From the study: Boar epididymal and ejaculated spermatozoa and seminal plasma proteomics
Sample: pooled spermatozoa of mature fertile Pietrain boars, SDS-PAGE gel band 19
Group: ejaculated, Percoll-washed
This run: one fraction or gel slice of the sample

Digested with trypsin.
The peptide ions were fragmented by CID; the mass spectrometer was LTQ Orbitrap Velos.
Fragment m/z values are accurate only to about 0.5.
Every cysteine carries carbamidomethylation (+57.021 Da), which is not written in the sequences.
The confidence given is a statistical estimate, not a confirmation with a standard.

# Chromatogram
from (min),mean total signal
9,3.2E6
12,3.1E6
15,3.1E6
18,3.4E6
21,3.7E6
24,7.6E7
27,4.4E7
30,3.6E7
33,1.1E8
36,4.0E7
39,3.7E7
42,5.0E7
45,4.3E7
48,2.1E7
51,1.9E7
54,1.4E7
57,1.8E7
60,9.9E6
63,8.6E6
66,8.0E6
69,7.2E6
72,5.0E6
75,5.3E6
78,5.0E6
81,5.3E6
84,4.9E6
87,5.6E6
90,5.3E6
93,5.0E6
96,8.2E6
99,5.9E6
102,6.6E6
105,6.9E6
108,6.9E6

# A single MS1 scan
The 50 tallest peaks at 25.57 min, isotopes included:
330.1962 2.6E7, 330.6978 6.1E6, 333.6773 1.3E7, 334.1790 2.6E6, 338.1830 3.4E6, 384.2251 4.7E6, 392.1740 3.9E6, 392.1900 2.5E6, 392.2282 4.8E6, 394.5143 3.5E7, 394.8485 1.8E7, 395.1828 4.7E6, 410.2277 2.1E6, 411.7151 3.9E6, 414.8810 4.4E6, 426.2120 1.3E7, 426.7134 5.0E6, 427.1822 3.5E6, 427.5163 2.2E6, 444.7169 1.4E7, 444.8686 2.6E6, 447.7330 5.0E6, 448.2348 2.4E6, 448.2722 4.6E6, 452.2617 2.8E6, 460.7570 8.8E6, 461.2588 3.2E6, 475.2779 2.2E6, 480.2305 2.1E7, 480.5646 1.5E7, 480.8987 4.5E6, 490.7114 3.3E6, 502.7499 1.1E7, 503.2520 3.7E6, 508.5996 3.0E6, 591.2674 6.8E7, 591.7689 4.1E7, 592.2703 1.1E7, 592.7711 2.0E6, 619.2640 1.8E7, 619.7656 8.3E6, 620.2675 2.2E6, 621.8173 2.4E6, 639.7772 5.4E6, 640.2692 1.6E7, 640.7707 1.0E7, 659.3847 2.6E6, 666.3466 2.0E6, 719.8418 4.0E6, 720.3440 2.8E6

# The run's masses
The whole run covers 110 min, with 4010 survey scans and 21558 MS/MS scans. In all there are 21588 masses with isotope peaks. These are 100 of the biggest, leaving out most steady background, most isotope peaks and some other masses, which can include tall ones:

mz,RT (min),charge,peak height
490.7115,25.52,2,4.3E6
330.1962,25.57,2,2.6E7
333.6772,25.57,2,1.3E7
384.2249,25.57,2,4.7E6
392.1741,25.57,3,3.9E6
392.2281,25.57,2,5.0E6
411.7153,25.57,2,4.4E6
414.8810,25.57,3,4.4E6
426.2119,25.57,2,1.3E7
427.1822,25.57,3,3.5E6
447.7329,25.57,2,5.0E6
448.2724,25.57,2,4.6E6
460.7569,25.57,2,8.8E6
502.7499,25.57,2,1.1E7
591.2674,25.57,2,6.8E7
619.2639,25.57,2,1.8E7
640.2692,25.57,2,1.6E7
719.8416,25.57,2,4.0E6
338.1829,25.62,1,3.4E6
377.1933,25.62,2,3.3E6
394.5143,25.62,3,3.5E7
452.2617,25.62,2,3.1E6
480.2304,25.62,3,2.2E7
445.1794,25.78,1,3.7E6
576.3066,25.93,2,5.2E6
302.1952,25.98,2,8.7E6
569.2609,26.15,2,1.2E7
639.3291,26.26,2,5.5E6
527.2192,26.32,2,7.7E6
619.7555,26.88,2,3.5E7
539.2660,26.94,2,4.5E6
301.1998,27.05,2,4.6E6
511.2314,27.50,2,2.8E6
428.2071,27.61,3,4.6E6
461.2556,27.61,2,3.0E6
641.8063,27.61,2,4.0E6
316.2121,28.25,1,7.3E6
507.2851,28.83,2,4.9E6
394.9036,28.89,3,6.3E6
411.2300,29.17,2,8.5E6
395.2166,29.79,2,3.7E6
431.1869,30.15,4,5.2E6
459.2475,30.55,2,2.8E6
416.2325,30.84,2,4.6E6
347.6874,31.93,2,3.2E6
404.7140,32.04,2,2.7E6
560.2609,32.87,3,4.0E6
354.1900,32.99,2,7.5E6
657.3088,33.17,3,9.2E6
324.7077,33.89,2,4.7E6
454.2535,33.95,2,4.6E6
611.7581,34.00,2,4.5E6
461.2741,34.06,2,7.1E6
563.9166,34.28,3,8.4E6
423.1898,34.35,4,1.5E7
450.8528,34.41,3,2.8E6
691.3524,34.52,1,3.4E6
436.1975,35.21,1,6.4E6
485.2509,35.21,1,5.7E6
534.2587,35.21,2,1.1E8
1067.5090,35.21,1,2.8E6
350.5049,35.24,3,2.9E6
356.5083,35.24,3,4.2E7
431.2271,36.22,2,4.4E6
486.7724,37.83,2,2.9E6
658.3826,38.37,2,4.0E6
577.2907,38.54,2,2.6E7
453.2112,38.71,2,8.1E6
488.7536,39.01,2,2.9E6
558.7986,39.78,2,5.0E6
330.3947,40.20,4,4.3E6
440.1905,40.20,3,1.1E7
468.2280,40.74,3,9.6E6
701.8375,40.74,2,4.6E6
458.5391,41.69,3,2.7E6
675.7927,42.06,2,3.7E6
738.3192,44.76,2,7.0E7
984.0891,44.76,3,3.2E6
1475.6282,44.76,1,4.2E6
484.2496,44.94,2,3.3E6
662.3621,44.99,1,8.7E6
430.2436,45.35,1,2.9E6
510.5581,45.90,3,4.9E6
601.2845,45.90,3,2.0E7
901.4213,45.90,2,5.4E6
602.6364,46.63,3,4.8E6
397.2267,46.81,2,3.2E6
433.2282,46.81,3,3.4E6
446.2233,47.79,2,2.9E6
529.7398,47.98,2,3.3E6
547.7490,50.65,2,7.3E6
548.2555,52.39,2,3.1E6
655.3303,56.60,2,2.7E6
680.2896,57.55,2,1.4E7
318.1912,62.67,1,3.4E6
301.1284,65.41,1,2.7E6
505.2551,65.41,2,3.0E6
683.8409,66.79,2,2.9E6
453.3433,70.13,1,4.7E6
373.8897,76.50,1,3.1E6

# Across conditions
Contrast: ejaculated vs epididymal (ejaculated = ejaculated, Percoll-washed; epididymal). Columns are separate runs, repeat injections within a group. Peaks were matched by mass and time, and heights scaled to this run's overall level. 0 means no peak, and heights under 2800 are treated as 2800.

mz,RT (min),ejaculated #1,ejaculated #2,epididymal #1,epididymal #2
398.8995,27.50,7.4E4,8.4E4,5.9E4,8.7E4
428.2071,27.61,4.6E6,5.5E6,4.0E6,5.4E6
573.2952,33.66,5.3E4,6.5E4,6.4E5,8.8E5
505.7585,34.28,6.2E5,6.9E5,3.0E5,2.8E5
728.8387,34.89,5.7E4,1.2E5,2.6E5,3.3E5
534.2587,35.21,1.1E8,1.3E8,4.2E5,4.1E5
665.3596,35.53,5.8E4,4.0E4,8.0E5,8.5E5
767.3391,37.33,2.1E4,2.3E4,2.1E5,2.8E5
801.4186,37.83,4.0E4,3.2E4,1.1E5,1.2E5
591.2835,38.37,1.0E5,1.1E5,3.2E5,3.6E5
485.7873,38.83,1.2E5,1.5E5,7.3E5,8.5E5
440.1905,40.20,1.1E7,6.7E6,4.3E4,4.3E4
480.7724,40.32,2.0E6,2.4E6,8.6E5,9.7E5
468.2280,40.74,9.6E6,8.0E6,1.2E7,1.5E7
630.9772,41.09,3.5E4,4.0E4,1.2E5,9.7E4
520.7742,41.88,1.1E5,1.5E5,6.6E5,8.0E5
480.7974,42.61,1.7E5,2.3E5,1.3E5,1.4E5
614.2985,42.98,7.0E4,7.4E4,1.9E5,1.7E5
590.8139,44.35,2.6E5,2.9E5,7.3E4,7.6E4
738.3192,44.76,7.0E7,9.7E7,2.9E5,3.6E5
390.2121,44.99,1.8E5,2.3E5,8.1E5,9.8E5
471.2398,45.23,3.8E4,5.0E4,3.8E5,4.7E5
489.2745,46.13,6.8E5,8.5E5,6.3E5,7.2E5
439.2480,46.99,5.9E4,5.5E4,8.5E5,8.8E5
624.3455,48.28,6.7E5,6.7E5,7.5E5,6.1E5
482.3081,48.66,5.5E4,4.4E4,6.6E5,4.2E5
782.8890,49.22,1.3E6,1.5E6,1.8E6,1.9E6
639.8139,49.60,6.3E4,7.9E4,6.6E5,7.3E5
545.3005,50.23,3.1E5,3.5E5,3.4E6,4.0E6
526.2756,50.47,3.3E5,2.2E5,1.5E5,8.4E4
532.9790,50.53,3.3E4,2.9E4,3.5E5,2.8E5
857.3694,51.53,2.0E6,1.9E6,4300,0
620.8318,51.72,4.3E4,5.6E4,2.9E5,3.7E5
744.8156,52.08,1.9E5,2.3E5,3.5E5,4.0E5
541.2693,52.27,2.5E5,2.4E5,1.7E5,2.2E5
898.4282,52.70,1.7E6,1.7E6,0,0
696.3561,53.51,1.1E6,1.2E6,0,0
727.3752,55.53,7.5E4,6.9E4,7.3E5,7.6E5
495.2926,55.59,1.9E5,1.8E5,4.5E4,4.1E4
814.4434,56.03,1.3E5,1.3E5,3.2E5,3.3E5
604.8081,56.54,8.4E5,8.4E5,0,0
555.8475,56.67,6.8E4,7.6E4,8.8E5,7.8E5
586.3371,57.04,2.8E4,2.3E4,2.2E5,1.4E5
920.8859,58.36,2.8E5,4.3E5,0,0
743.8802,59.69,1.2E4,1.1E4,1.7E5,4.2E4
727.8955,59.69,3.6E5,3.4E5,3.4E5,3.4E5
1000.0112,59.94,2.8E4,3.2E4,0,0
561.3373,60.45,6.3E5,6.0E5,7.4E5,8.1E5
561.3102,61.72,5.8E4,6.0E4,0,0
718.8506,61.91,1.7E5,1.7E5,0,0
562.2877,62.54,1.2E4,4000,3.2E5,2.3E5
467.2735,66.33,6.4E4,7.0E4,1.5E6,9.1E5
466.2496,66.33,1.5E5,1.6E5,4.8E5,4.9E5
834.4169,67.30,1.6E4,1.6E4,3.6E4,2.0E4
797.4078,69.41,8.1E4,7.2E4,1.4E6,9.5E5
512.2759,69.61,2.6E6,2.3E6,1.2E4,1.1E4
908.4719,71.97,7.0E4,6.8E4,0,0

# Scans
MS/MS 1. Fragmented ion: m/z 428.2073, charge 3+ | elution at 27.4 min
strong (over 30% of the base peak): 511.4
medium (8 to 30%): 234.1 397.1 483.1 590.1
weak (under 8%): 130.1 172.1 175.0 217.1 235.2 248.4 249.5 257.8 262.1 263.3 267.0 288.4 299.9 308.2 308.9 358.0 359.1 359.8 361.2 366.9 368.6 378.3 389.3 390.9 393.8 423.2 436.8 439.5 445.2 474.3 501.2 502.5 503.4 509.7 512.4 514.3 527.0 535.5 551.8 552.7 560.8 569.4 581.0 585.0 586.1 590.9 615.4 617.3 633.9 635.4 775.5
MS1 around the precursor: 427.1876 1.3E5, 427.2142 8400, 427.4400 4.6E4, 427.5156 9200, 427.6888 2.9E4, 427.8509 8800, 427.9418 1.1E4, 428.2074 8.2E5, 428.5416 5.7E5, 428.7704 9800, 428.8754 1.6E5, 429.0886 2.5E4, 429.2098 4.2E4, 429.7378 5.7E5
Ion assignments:
248.4	y2
615.4	y5
358.0	y6^2
439.5	y7^2
483.1	y8^2
511.4	y9^2
585.0	y10^2
262.1	b2
130.1	y1-NH3
234.1	a2
Candidate peptides: {"NFGSYVTHETK": "99%"}
From: Dynein light chain (DYNLL1, A0A8D0VWG4)

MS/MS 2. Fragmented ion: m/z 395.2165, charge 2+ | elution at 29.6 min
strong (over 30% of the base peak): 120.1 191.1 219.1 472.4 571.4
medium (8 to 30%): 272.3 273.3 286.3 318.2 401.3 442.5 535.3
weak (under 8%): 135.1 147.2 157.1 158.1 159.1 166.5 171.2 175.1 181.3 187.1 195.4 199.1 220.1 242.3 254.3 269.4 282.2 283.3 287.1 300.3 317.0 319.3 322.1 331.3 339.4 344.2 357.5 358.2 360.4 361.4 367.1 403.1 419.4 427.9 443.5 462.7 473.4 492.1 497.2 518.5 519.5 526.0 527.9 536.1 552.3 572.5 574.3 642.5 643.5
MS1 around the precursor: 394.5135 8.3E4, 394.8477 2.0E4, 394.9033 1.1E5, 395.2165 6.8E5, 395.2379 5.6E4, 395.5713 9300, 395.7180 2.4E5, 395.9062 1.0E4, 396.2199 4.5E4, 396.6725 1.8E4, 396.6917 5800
Ion assignments:
175.1	y1
272.3	y2
401.3	y3
472.4	y4
571.4	y5
286.3	y5^2
642.5	y6
219.1	b2
318.2	b3
518.5	b5
254.3	y2-H2O
300.3	b3-H2O
191.1	a2
361.4	a4
473.4	y4 iso1
519.5	b5 iso1
572.5	y5 iso1
643.5	y6 iso1
Candidate peptides: {"FAVAEPR": "99%"}
From: Cytochrome c oxidase subunit 6C (COX6C, A1XQT2)

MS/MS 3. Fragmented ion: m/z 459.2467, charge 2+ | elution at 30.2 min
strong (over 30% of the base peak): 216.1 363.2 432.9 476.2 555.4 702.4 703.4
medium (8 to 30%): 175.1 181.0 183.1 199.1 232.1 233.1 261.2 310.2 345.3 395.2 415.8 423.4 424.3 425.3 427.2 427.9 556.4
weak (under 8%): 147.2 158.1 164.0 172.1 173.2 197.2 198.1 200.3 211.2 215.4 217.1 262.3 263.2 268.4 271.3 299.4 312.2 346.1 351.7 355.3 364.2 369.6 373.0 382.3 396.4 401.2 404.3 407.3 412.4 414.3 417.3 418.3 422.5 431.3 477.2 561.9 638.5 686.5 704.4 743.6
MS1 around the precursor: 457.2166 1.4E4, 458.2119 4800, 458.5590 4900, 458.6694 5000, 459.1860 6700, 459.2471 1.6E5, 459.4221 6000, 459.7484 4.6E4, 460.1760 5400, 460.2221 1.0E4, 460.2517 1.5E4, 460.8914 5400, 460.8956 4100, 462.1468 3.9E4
Ion assignments:
175.1	y1
232.1	y2
345.3	y3
555.4	y5
702.4	y6
415.8	y7^2
216.1	b2
363.2	b3
476.2	b4
686.5	b6
158.1	y1-NH3
424.3	y4-H2O
425.3	y4-NH3
198.1	b2-H2O
199.1	b2-NH3
364.2	b3 iso1
477.2	b4 iso1
556.4	y5 iso1
703.4	y6 iso1
Candidate peptides: {"SQM(ox)LPLGR": "99%"}
From: Sperm equatorial segment protein 1 (SPESP1, A0A8D1HK53)

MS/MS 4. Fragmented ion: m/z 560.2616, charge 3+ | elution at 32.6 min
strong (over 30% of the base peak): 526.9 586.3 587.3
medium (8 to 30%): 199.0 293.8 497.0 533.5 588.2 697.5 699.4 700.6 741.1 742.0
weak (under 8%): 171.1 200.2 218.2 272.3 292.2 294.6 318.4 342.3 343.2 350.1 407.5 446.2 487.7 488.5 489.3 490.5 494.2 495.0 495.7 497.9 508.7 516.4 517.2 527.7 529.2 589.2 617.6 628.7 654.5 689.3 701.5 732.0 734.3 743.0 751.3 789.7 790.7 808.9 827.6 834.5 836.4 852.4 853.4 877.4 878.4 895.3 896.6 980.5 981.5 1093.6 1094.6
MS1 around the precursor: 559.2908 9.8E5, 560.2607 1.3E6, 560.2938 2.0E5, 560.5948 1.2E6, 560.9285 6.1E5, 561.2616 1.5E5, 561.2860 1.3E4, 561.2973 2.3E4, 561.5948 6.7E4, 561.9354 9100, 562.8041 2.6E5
Ion assignments:
489.3	y4
586.3	y5
293.8	y5^2
699.4	y6
827.6	y7
495.7	y8^2
697.5	y11^2
741.1	y12^2
526.9	y13^3
199.0	b2
446.2	b4
689.3	b6
852.4	b7
980.5	b8
1093.6	b9
587.3	y5 iso1
853.4	b7 iso1
1094.6	b9 iso1
Candidate peptides: {"TPSCDQYKLPGCPR": "99%"}
From: Serine protease inhibitor Kazal-type 1 (SPINK2, A0A4X1TSF7)

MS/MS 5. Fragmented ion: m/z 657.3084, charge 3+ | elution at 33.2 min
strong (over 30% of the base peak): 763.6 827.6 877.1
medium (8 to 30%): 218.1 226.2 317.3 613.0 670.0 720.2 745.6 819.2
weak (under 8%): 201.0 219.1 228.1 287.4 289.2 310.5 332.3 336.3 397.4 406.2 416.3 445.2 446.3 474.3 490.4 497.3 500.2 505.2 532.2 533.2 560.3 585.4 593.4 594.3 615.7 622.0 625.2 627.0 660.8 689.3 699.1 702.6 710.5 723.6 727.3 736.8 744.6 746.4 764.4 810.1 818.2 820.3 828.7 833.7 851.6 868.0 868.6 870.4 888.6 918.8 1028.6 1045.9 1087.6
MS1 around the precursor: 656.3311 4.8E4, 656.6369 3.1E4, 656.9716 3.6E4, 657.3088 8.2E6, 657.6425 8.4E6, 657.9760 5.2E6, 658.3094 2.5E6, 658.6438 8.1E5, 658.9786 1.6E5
Ion assignments:
593.4	y5
613.0	y10^2
720.2	y12^2
763.6	y13^2
827.6	y14^2
877.1	y15^2
218.1	b2
445.2	b4
560.3	b10^2
819.2	y14-NH3^2
868.0	y15-H2O^2
289.2	a3
317.3	b6^2 or b3
594.3	y5 iso1
Candidate peptides: {"GCVQSTLCGREEPVSYK": "99%"}
From: Sperm acrosome associated 4 (SPACA4, D5K890)

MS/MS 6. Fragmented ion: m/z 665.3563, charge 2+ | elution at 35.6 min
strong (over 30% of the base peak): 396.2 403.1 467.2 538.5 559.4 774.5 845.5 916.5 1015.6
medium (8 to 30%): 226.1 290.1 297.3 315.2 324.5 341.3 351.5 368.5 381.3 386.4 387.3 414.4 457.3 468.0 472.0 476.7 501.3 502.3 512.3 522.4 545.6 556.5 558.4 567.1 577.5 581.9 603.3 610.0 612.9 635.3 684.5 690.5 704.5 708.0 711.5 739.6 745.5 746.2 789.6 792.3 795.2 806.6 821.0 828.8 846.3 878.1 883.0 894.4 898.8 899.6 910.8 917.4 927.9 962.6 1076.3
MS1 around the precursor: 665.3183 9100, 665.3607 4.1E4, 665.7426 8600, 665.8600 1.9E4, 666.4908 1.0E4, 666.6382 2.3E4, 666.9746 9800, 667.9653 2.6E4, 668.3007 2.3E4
Ion assignments:
290.1	y2
403.1	y3
559.4	y5
774.5	y7
845.5	y8
916.5	y9
1015.6	y10
315.2	b4
414.4	b5
556.5	b7
684.5	b8
226.1	b3-H2O
297.3	b4-H2O
396.2	b5-H2O
467.2	b6-H2O
538.5	b7-H2O
457.3	a6
386.4	a5 or y3-NH3
846.3	y8 iso1
917.4	y9 iso1
Candidate peptides: {"TAAAVAAQSGVLDR": "99%"}
From: Sulfide:quinone oxidoreductase, mitochondrial (SQOR, F1SN58)

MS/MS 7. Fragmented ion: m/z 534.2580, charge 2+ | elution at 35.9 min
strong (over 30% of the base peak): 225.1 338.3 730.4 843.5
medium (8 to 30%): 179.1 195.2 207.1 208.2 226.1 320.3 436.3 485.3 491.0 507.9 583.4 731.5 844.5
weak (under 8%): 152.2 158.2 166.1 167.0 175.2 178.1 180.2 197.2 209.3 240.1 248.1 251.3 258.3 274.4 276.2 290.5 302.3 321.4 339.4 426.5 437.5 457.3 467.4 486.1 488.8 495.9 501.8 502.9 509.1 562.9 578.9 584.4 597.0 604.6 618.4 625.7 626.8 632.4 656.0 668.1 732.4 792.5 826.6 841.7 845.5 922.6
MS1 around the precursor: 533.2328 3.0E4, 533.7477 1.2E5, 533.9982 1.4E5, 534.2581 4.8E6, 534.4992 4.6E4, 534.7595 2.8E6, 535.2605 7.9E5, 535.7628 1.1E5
Ion assignments:
175.2	y1
276.2	y2
436.3	y3
583.4	y4
730.4	y5
843.5	y6
491.0	y7^2
225.1	b2
338.3	b3
485.3	b4
632.4	b5
792.5	b6
158.2	y1-NH3
826.6	y6-NH3
207.1	b2-H2O
208.2	b2-NH3
320.3	b3-H2O
197.2	a2
437.5	y3 iso1
584.4	y4 iso1
731.5	y5 iso1
844.5	y6 iso1
Candidate peptides: {"SHLFFCTR": "99%"}
From: Sperm-associated acrosin inhibitor (P26461)

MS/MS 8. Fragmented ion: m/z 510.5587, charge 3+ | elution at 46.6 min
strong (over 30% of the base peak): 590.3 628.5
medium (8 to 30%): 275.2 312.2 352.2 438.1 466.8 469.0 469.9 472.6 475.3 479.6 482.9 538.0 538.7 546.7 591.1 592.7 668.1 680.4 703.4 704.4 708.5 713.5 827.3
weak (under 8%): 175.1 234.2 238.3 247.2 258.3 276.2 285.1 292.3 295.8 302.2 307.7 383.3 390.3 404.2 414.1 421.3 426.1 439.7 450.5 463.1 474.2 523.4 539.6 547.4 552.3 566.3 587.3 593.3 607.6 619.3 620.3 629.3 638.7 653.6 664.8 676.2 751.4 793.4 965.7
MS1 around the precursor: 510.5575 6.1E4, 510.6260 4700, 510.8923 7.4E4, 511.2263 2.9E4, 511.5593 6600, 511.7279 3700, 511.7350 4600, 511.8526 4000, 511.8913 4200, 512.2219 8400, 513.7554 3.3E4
Ion assignments:
175.1	y1
312.2	y2
475.3	y3
590.3	y4
703.4	y5
352.2	y5^2
482.9	y7^2
546.7	y8^2
628.5	y9^2
708.5	y10^2
472.6	y10^3
275.2	b2
438.1	b3
566.3	b4
680.4	b5
827.3	b6
247.2	a2
591.1	y4 iso1
704.4	y5 iso1
Candidate peptides: {"NCYQNFLDYHR": "99%"}
From: Cytochrome c oxidase subunit (COX6B2, A0A8D0ZCX2)

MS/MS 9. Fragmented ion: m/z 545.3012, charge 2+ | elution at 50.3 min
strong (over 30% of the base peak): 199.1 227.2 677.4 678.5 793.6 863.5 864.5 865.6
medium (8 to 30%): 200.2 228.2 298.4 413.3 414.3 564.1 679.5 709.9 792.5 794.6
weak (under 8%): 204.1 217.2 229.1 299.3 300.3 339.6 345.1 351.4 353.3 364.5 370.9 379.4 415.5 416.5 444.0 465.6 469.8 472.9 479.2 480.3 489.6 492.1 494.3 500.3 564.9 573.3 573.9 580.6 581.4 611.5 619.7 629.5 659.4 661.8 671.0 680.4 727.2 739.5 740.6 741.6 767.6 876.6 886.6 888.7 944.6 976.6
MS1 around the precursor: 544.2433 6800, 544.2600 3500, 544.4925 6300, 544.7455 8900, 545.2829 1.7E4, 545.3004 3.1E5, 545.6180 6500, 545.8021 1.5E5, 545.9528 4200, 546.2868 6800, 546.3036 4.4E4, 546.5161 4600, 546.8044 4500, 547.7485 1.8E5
Ion assignments:
204.1	y2
351.4	y3
479.2	y5
677.4	y7
792.5	y8
863.5	y9
976.6	y10
227.2	b2
298.4	b3
413.3	b4
611.5	b6
739.5	b8
886.6	b9
659.4	y7-H2O
199.1	a2
414.3	b4 iso1
Candidate peptides: {"LLADPTGAFGK": "99%"}
From: Peroxiredoxin-5 (PRDX5, A0A8D1M4N8)

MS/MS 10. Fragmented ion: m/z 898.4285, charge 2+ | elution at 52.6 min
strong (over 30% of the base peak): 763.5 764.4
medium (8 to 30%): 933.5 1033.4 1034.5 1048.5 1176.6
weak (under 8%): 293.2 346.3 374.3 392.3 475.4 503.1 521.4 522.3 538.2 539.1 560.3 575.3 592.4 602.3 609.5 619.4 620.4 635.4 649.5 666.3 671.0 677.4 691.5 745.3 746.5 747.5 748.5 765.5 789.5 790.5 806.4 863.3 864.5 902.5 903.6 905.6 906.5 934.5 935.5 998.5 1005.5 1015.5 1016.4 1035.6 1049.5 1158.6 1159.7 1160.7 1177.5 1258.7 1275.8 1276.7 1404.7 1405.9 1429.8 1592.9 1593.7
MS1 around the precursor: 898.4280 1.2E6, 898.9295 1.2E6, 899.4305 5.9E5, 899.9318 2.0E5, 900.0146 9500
Ion assignments:
538.2	y5
763.5	y8
933.5	y10
1048.5	y11
1176.6	y12
1275.8	y13
392.3	b3
620.4	b5
863.3	b7
1033.4	b9
745.3	y8-H2O
746.5	y8-NH3
1158.6	y12-H2O
503.1	b4-H2O
602.3	b5-H2O
1015.5	b9-H2O
539.1	y5 iso1
747.5	y8-NH3 iso1
764.4	y8 iso1
934.5	y10 iso1
1034.5	b9 iso1
1049.5	y11 iso1
1177.5	y12 iso1
1276.7	y13 iso1
Candidate peptides: {"EYVEVQDGLPGAGNYGK": "99%"}
From: Porcine seminal protein I (PSP-I, A0A8D1XVC0)

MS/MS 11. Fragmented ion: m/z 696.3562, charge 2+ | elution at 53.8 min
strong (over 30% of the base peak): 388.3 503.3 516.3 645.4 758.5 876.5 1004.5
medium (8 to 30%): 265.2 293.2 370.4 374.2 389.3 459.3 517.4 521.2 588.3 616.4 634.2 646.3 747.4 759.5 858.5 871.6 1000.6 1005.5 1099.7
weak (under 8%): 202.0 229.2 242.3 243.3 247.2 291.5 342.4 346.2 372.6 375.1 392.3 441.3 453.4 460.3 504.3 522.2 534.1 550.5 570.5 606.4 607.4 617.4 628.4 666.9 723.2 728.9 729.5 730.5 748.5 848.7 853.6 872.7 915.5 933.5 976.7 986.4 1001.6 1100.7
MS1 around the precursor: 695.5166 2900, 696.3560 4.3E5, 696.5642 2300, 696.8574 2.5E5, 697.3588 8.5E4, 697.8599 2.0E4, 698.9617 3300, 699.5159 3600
Ion assignments:
388.3	y4
459.3	y5
516.3	y6
645.4	y7
758.5	y8
871.6	y9
1000.6	y10
1099.7	y11
550.5	y11^2
293.2	b2
392.3	b3
521.2	b4
747.4	b6
876.5	b7
933.5	b8
1004.5	b9
370.4	y4-H2O
441.3	y5-H2O
628.4	y7-NH3
853.6	y9-H2O
374.2	b3-H2O
503.3	b4-H2O
616.4	b5-H2O
729.5	b6-H2O
858.5	b7-H2O
915.5	b8-H2O
265.2	a2
606.4	a5
375.1	b3-H2O iso1
389.3	y4 iso1
460.3	y5 iso1
517.4	y6 iso1
522.2	b4 iso1
617.4	b5-H2O iso1
646.3	y7 iso1
748.5	b6 iso1
759.5	y8 iso1
872.7	y9 iso1
1001.6	y10 iso1
1005.5	b9 iso1
1100.7	y11 iso1
Candidate peptides: {"EYVEILEGAPGSK": "99%"}
From: Major seminal plasma glycoprotein PSP-I (P35495)

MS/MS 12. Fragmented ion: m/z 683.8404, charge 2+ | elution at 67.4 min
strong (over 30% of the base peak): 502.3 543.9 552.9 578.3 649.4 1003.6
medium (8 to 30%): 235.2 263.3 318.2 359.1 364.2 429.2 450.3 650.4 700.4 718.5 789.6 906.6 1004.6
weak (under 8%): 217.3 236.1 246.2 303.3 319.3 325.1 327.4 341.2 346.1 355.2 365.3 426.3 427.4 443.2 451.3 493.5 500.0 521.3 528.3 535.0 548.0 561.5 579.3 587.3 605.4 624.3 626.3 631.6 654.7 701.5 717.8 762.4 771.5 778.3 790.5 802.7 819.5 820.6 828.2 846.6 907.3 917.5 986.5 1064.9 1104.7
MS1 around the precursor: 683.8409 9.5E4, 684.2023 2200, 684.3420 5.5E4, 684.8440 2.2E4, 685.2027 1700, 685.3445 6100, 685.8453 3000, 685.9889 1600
Ion assignments:
303.3	y2
450.3	y3
521.3	y4
578.3	y5
649.4	y6
762.4	y7
819.5	y8
906.6	y9
1003.6	y10
502.3	y10^2
1104.7	y11
552.9	y11^2
263.3	b2
364.2	b3
605.4	b6
718.5	b7
789.6	b8
846.6	b9
917.5	b10
986.5	y10-NH3
543.9	y11-H2O^2
346.1	b3-H2O
443.2	b4-H2O
587.3	b6-H2O
700.4	b7-H2O
771.5	b8-H2O
235.2	a2
365.3	b3 iso1
451.3	y3 iso1
579.3	y5 iso1
650.4	y6 iso1
701.5	b7-H2O iso1
790.5	b8 iso1
820.6	y8 iso1
1004.6	y10 iso1
Candidate peptides: {"DFTPSGIAGAFQR": "99%"}
From: ATP synthase F(0) complex subunit f, mitochondrial (ATP5MF, Q95339)

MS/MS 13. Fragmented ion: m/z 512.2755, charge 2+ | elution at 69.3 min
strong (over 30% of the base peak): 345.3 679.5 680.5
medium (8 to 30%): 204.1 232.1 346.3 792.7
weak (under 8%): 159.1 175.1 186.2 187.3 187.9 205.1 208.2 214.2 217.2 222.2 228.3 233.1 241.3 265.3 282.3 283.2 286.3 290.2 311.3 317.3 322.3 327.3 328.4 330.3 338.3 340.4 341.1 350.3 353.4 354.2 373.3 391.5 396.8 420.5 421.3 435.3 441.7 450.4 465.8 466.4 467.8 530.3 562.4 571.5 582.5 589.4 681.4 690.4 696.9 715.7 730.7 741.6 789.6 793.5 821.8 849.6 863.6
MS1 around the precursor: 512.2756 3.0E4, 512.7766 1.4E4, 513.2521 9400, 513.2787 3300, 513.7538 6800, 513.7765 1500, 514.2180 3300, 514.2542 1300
Ion assignments:
322.3	y2
582.5	y4
679.5	y5
792.7	y6
396.8	y6^2
232.1	b2
345.3	b3
849.6	b7
214.2	b2-H2O
327.3	b3-H2O
571.5	b5-H2O
204.1	a2
317.3	a3
680.5	y5 iso1
Candidate peptides: {"CALPFIFR": "99%"}
From: Seminal plasma protein pB1 (P80964)

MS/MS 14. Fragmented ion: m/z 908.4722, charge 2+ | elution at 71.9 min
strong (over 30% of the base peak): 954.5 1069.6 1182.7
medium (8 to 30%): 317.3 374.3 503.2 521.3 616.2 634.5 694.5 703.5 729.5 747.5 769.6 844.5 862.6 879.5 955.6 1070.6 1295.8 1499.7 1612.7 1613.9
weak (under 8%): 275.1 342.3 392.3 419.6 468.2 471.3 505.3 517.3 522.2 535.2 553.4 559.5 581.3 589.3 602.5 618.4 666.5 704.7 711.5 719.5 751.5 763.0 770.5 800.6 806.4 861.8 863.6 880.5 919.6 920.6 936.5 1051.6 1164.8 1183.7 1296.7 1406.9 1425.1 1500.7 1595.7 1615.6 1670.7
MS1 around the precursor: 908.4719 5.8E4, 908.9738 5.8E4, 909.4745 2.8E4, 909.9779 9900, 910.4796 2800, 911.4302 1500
Ion assignments:
317.3	y3
559.5	y5
703.5	y7
800.6	y8
954.5	y10
1069.6	y11
1182.7	y12
1295.8	y13
392.3	b3
521.3	b4
634.5	b5
747.5	b6
862.6	b7
919.6	b8
1499.7	b14
879.5	y9-H2O
936.5	y10-H2O
1051.6	y11-H2O
1164.8	y12-H2O
1406.9	y14-H2O
275.1	b2-H2O
374.3	b3-H2O
503.2	b4-H2O
729.5	b6-H2O
844.5	b7-H2O
719.5	a6
522.2	b4 iso1
704.7	y7 iso1
863.6	b7 iso1
955.6	y10 iso1
1070.6	y11 iso1
1183.7	y12 iso1
1296.7	y13 iso1
1500.7	b14 iso1
Candidate peptides: {"EYVELLDGPPGSEIIGK": "99%"}
From: Carbohydrate-binding protein AWN (P26776)

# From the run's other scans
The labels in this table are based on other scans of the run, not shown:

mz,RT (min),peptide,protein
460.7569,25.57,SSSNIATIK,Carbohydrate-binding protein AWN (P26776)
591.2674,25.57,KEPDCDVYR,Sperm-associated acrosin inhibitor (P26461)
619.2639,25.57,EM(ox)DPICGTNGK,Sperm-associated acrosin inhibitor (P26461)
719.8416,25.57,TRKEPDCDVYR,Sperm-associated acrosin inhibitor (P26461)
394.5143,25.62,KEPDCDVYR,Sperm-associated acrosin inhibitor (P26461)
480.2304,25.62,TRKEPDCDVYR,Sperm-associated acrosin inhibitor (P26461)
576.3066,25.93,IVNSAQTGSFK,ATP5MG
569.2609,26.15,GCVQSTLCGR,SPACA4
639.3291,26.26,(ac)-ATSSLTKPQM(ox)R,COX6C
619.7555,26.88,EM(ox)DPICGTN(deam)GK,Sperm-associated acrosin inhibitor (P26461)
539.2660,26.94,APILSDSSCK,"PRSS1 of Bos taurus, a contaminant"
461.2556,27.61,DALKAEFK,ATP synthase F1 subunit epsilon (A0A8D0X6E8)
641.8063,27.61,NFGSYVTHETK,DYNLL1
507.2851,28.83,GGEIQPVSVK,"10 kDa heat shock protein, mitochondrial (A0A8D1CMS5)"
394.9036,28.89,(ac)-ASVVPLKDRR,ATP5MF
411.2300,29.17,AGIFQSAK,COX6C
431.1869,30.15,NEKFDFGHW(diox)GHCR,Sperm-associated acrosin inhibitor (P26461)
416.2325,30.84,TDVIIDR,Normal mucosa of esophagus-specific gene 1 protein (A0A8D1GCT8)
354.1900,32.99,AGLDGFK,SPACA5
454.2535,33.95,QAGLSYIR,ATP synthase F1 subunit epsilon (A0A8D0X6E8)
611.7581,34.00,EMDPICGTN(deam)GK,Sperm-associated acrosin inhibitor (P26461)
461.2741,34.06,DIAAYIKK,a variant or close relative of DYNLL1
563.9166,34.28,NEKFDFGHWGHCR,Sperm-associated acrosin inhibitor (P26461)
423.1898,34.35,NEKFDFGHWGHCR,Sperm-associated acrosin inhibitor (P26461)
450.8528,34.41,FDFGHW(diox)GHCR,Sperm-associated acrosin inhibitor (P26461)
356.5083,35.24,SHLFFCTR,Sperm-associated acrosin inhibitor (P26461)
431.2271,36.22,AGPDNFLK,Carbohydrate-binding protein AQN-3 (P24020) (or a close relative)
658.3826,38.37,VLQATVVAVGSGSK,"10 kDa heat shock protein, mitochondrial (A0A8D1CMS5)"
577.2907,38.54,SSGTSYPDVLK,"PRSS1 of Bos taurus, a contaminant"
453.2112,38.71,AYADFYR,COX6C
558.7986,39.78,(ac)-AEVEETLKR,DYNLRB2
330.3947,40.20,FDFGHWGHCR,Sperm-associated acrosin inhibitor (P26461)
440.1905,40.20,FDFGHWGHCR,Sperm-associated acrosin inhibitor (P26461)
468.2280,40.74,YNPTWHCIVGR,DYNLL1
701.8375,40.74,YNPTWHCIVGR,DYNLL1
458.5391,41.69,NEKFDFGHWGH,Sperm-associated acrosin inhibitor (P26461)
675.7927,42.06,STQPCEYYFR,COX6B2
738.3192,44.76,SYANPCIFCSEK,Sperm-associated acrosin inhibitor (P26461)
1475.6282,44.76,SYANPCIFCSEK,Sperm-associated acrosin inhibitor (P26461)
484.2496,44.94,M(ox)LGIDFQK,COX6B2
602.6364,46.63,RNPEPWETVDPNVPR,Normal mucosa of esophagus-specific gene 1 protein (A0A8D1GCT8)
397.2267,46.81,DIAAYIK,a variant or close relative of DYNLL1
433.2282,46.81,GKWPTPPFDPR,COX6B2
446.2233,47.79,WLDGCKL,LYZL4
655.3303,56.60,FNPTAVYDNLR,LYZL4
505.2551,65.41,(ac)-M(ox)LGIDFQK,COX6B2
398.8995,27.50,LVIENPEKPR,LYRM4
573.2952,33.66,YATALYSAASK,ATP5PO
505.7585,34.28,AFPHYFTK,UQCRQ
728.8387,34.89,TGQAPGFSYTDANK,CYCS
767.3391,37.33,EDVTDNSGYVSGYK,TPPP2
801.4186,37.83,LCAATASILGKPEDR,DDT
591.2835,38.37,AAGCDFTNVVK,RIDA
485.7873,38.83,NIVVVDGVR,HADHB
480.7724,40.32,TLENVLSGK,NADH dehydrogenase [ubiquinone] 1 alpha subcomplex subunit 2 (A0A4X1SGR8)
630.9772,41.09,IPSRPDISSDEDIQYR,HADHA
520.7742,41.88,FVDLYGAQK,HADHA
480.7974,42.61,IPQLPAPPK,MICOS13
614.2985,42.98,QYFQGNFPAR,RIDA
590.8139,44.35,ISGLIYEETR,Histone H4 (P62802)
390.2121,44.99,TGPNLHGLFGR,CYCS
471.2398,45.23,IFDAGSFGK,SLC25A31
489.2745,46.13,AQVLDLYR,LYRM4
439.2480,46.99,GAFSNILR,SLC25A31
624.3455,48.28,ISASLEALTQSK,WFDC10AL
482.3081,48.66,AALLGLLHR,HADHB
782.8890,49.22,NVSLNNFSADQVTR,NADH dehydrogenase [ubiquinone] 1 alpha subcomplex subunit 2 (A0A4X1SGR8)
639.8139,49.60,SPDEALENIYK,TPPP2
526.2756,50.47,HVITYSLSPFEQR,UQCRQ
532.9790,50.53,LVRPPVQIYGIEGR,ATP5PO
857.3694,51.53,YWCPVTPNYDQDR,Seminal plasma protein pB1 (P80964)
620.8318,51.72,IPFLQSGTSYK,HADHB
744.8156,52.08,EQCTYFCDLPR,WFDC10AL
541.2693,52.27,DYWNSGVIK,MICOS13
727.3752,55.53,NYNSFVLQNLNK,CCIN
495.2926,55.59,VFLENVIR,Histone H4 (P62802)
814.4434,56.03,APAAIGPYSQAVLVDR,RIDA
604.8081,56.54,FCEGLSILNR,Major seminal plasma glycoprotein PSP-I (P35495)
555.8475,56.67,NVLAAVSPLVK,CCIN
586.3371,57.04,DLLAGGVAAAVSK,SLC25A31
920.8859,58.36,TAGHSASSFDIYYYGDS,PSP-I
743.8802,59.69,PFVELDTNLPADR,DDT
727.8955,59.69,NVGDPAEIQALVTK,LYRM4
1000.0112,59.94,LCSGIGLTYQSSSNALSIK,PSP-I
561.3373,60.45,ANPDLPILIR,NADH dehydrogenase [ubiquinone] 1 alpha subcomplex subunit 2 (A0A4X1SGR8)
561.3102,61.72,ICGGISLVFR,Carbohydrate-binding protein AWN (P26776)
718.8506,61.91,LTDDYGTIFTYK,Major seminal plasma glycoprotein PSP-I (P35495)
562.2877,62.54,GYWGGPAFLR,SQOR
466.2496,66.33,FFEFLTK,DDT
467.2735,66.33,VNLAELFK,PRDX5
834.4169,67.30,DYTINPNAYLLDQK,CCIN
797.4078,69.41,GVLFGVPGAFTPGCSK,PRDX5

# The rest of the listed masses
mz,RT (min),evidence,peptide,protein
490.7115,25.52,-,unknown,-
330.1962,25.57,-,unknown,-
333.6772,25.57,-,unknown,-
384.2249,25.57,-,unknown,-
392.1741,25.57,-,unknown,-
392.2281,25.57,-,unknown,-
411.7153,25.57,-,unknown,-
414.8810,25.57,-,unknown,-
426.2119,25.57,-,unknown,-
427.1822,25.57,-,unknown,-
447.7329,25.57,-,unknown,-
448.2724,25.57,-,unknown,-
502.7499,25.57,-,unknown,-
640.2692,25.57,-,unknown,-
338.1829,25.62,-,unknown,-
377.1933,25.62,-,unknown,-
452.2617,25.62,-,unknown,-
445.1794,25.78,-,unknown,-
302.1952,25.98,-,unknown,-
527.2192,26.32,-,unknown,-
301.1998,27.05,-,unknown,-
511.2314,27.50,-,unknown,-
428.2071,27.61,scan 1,NFGSYVTHETK,DYNLL1
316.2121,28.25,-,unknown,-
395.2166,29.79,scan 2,FAVAEPR,COX6C
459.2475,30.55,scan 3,SQM(ox)LPLGR,SPESP1
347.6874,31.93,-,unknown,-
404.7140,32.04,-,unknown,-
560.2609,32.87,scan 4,TPSCDQYKLPGCPR,SPINK2
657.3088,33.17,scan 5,GCVQSTLCGREEPVSYK,SPACA4
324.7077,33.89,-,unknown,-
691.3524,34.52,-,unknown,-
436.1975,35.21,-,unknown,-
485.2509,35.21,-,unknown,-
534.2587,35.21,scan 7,SHLFFCTR,Sperm-associated acrosin inhibitor (P26461)
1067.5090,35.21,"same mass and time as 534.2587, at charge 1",SHLFFCTR,Sperm-associated acrosin inhibitor (P26461)
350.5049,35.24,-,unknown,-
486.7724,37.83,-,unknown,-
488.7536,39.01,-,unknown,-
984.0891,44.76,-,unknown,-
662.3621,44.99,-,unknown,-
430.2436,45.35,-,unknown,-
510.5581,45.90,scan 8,NCYQNFLDYHR,COX6B2
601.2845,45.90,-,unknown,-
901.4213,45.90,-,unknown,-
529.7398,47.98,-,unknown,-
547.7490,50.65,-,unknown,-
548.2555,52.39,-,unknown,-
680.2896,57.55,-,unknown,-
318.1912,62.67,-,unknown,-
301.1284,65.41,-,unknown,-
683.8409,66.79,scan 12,DFTPSGIAGAFQR,ATP5MF
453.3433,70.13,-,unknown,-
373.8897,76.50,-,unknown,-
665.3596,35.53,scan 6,TAAAVAAQSGVLDR,SQOR
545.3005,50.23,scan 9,LLADPTGAFGK,PRDX5
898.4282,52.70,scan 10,EYVEVQDGLPGAGNYGK,PSP-I
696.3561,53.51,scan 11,EYVEILEGAPGSK,Major seminal plasma glycoprotein PSP-I (P35495)
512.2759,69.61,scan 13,CALPFIFR,Seminal plasma protein pB1 (P80964)
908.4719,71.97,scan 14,EYVELLDGPPGSEIIGK,Carbohydrate-binding protein AWN (P26776)

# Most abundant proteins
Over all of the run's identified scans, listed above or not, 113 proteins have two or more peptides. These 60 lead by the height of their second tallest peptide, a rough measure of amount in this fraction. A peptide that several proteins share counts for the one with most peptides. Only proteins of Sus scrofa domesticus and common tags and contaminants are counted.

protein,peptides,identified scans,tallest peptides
Sperm-associated acrosin inhibitor (P26461),23,1048,1.1E8 7.0E7 6.8E7
"Sperm acrosome associated 4 (SPACA4, D5K890)",12,78,1.2E7 9.2E6 9.5E5
"Cytochrome c oxidase subunit 6C (COX6C, A1XQT2)",7,46,8.5E6 8.1E6 5.5E6
"Dynein light chain (DYNLL1, A0A8D0VWG4)",18,170,9.6E6 7.1E6 4.6E6
Normal mucosa of esophagus-specific gene 1 protein (A0A8D1GCT8),9,112,4.8E6 4.6E6 2.3E6
"Serine protease 1 (PRSS1, P00760, Bos taurus), a common contaminant",11,86,2.6E7 4.5E6 2.4E6
"10 kDa heat shock protein, mitochondrial (A0A8D1CMS5)",14,63,4.9E6 4.0E6 2.0E6
"Cytochrome c oxidase subunit (COX6B2, A0A8D0ZCX2)",11,123,4.9E6 3.7E6 3.4E6
ATP synthase F1 subunit epsilon (A0A8D0X6E8),4,12,4.6E6 3.0E6 1.9E6
"ATP synthase F(0) complex subunit f, mitochondrial (ATP5MF, Q95339)",5,29,6.3E6 2.9E6 2.4E6
"Lysozyme like 4 (LYZL4, A0A8D1GZ77)",8,67,2.9E6 2.7E6 1.9E6
Carbohydrate-binding protein AWN (P26776),11,62,8.8E6 2.4E6 2.4E6
"ATP synthase F(0) complex subunit g, mitochondrial (ATP5MG, A0A287A725)",5,48,5.2E6 2.3E6 9.5E5
Seminal plasma protein pB1 (P80964),6,56,2.6E6 2.0E6 1.7E6
NADH dehydrogenase [ubiquinone] 1 alpha subcomplex subunit 2 (A0A4X1SGR8),9,42,2.2E6 2.0E6 2.0E6
"Sperm acrosome associated 5 (SPACA5, D5K891)",3,9,7.5E6 1.7E6 3.7E4
"Sperm acrosome membrane-associated protein 3 (SPACA3, A0A8D0NQ40)",6,44,2.1E6 1.6E6 1.0E6
"Polyubiquitin-C (UBC, P0CG68) (or a close relative)",9,48,3.5E6 1.3E6 1.1E6
Carbohydrate-binding protein AQN-3 (P24020),8,44,4.4E6 1.3E6 9.2E5
"Cytochrome c oxidase subunit 5A, mitochondrial (COX5A, A0A4X1TPC0)",6,36,2.1E6 1.3E6 9.6E5
"Serine protease inhibitor Kazal-type 1 (SPINK2, A0A4X1TSF7)",4,26,4.0E6 1.1E6 3.8E5
"ATP synthase membrane subunit k (ATP5MK, A0A4X1TN07)",4,27,1.1E6 1.0E6 3.5E5
Major seminal plasma glycoprotein PSP-I (P35495),9,52,1.1E6 8.4E5 3.7E5
"Dynein light chain roadblock-type 2 (DYNLRB2, A0A8D0JX90)",5,34,5.0E6 7.1E5 3.0E5
"Acrosin-binding protein (ACRBP, Q29016)",13,60,8.4E5 7.0E5 4.1E5
"Acrosomal vesicle protein 1 (ACRV1, D3K5J6)",2,6,2.6E6 5.0E5
"Macrophage migration inhibitory factor (MIF, P80928)",2,20,5.4E5 4.6E5
MICOS complex subunit MIC10 (A0A8D0SUY2),4,11,1.2E6 4.0E5 1.4E5
"LYR motif containing 4 (LYRM4, A0A4X1SKN3)",4,13,6.8E5 3.6E5 3.1E5
Thiosulfate:glutathione sulfurtransferase isoform 1 (A0A480LCU5),4,19,7.8E5 3.5E5 7.1E4
NADH dehydrogenase [ubiquinone] 1 beta subcomplex subunit 1 (A0A480JM54),3,15,7.6E5 3.5E5 1.3E5
"Cytochrome b-c1 complex subunit 8 (UQCRQ, A0A8D0SHY6)",3,17,6.2E5 3.3E5 8.9E4
"Defensin beta 136 (DEFB136, A0A8D0J6N0)",2,20,1.8E6 3.2E5
"Succinate dehydrogenase [ubiquinone] cytochrome b small subunit, mitochondrial (SDHD, A5GZW8)",3,14,5.2E5 3.2E5 1.1E5
"Complex III subunit 9 (UQCR10, A0A8D1J3N6)",3,11,3.3E5 3.1E5 0
"Sperm equatorial segment protein 1 (SPESP1, A0A8D1HK53)",2,13,2.8E6 3.0E5
"Porcine seminal protein I (PSP-I, A0A8D1XVC0)",3,19,1.7E6 2.8E5 2.8E4
Histone H4 (P62802),5,16,6.3E5 2.6E5 1.9E5
"MICOS complex subunit MIC13 (MICOS13, A1XQR7)",5,18,4.7E5 2.5E5 2.0E5
"WAP domain-containing protein (WFDC10AL, A0A8D0J2P9)",3,12,6.7E5 2.5E5 1.9E5
Diazepam-binding inhibitor-like 5 (A0A4X1U377),7,25,7.7E5 2.4E5 2.1E5
"Lymphocyte antigen 6 family member K (LY6K, A0A4X1UTL0)",2,7,1.9E6 2.3E5
"Cytochrome b-c1 complex subunit Rieske, mitochondrial (A0A480EHC1)",2,11,8.8E5 2.2E5
"NADH dehydrogenase [ubiquinone] iron-sulfur protein 6, mitochondrial (NDUFS6, A0A4X1THU2)",2,6,5.6E5 2.2E5
"Cytochrome c oxidase subunit 7A2, mitochondrial (COX7A2, A0A8D0J6Y5)",2,5,6.6E5 2.2E5
"NADH dehydrogenase [ubiquinone] 1 beta subcomplex subunit 3 (NDUFB3, A0A8D0INK7)",4,11,8.2E5 1.6E5 7.8E4
"D-dopachrome decarboxylase (DDT, A0A8W4FG18)",8,15,1.5E5 1.5E5 8.9E4
"peptidylprolyl isomerase (FKBP1A, Q2VTP6)",5,12,6.7E5 1.5E5 5.8E4
"Zona pellucida-binding protein 1 (ZPBP, Q29108)",2,5,3.3E5 1.5E5
"Lactadherin (MFGE8, P79385)",6,20,3.8E5 1.4E5 1.0E5
"Acrosin (ACR, P08001)",3,4,1.9E5 1.4E5 2.9E4
"2-iminobutanoate/2-iminopropanoate deaminase (RIDA, A0A8D0NPR8)",4,14,1.3E5 1.3E5 1.0E5
Seminal plasma acrosin inhibitor A1 (P00999),3,5,1.3E6 1.3E5 0
"Thioredoxin domain-containing protein 8 (TXNDC8, A0A8D0J108)",7,20,7.6E5 1.2E5 7.9E4
"NADH dehydrogenase [ubiquinone] flavoprotein 3, mitochondrial (A0A480TFA5)",3,8,2.4E5 1.2E5 5.2E4
"Angiotensin-converting enzyme (ACE, F1RRW5)",3,5,1.4E5 1.2E5 5.5E4
"Tubulin polymerization promoting protein family member 2 (TPPP2, A0A8D0QLY7)",6,17,8.9E5 1.1E5 6.3E4
"Alpha-S2-casein (CSN1S2, P02663, Bos taurus), a common contaminant",3,4,1.8E5 1.1E5 4.2E4
"Solute carrier family 2, facilitated glucose transporter member 3 (SLC2A3, O62787)",2,4,1.2E5 1.1E5
"Cytochrome c oxidase subunit 7A2-like, mitochondrial (COX7A2L, A0A8D1LT61)",2,4,1.4E5 1.1E5

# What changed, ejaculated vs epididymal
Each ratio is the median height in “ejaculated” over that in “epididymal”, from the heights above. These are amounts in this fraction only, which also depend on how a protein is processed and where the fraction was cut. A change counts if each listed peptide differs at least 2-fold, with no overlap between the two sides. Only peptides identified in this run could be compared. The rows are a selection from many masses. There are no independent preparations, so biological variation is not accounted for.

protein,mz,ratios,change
Seminal plasma protein pB1 (P80964),"512.2759, 857.3694","210, over 550",more in ejaculated
Major seminal plasma glycoprotein PSP-I (P35495),"696.3561, 604.8081, 718.8506","over 410, over 300, over 61","more in ejaculated, not detected in epididymal"
Sperm-associated acrosin inhibitor (P26461),"534.2587, 738.3192, 440.1905","290, 260, 210",more in ejaculated
"Porcine seminal protein I (PSP-I, A0A8D1XVC0)","898.4282, 920.8859, 1000.0112","over 610, over 130, over 11","more in ejaculated, not detected in epididymal"
Carbohydrate-binding protein AWN (P26776),"908.4719, 561.3102","over 25, over 21","more in ejaculated, not detected in epididymal"
Histone H4 (P62802),"590.8139, 495.2926","3.7, 4.3",more in ejaculated
"Cytochrome b-c1 complex subunit 8 (UQCRQ, A0A8D0SHY6)","505.7585, 526.2756","2.3, 2.4",more in ejaculated
"MICOS complex subunit MIC13 (MICOS13, A1XQR7)","541.2693, 480.7974","1.3, 1.48",not clearly different
"LYR motif containing 4 (LYRM4, A0A4X1SKN3)","489.2745, 727.8955, 398.8995","1.1, 1, 1.1",not clearly different
"Dynein light chain (DYNLL1, A0A8D0VWG4)","468.2280, 428.2071","0.65, 1.1",not clearly different
NADH dehydrogenase [ubiquinone] 1 alpha subcomplex subunit 2 (A0A4X1SGR8),"480.7724, 782.8890, 561.3373","2.4, 0.76, 0.79",not clearly different
"WAP domain-containing protein (WFDC10AL, A0A8D0J2P9)","624.3455, 744.8156","0.99, 0.56",not clearly different
"2-iminobutanoate/2-iminopropanoate deaminase (RIDA, A0A8D0NPR8)","814.4434, 591.2835, 614.2985","0.4, 0.31, 0.4",less in ejaculated
"D-dopachrome decarboxylase (DDT, A0A8W4FG18)","466.2496, 801.4186, 743.8802","0.32, 0.31, 0.11",less in ejaculated
"Cytochrome c (CYCS, P62895)","390.2121, 728.8387","0.23, 0.3",less in ejaculated
"Trifunctional enzyme subunit alpha, mitochondrial (HADHA, Q29554)","520.7742, 630.9772","0.18, 0.35",less in ejaculated
"Trifunctional enzyme subunit beta, mitochondrial (HADHB, A0A8D1ME30)","485.7873, 482.3081, 620.8318","0.17, 0.092, 0.15",less in ejaculated
"ADP/ATP translocase (SLC25A31, F1RRA6)","439.2480, 471.2398, 586.3371","0.066, 0.1, 0.14",less in ejaculated
"Calicin (CCIN, F1ST87)","727.3752, 555.8475, 834.4169","0.097, 0.087, 0.57",not clearly different
"Tubulin polymerization promoting protein family member 2 (TPPP2, A0A8D0QLY7)","639.8139, 767.3391","0.1, 0.09",less in ejaculated
"ATP synthase peripheral stalk subunit OSCP, mitochondrial (ATP5PO, Q2EN81)","573.2952, 532.9790","0.078, 0.098",less in ejaculated
"Peroxiredoxin-5 (PRDX5, A0A8D1M4N8)","545.3005, 797.4078, 467.2735","0.089, 0.065, 0.056",less in ejaculated
"Sulfide:quinone oxidoreductase, mitochondrial (SQOR, F1SN58)","665.3596, 562.2877","0.059, 0.029",less in ejaculated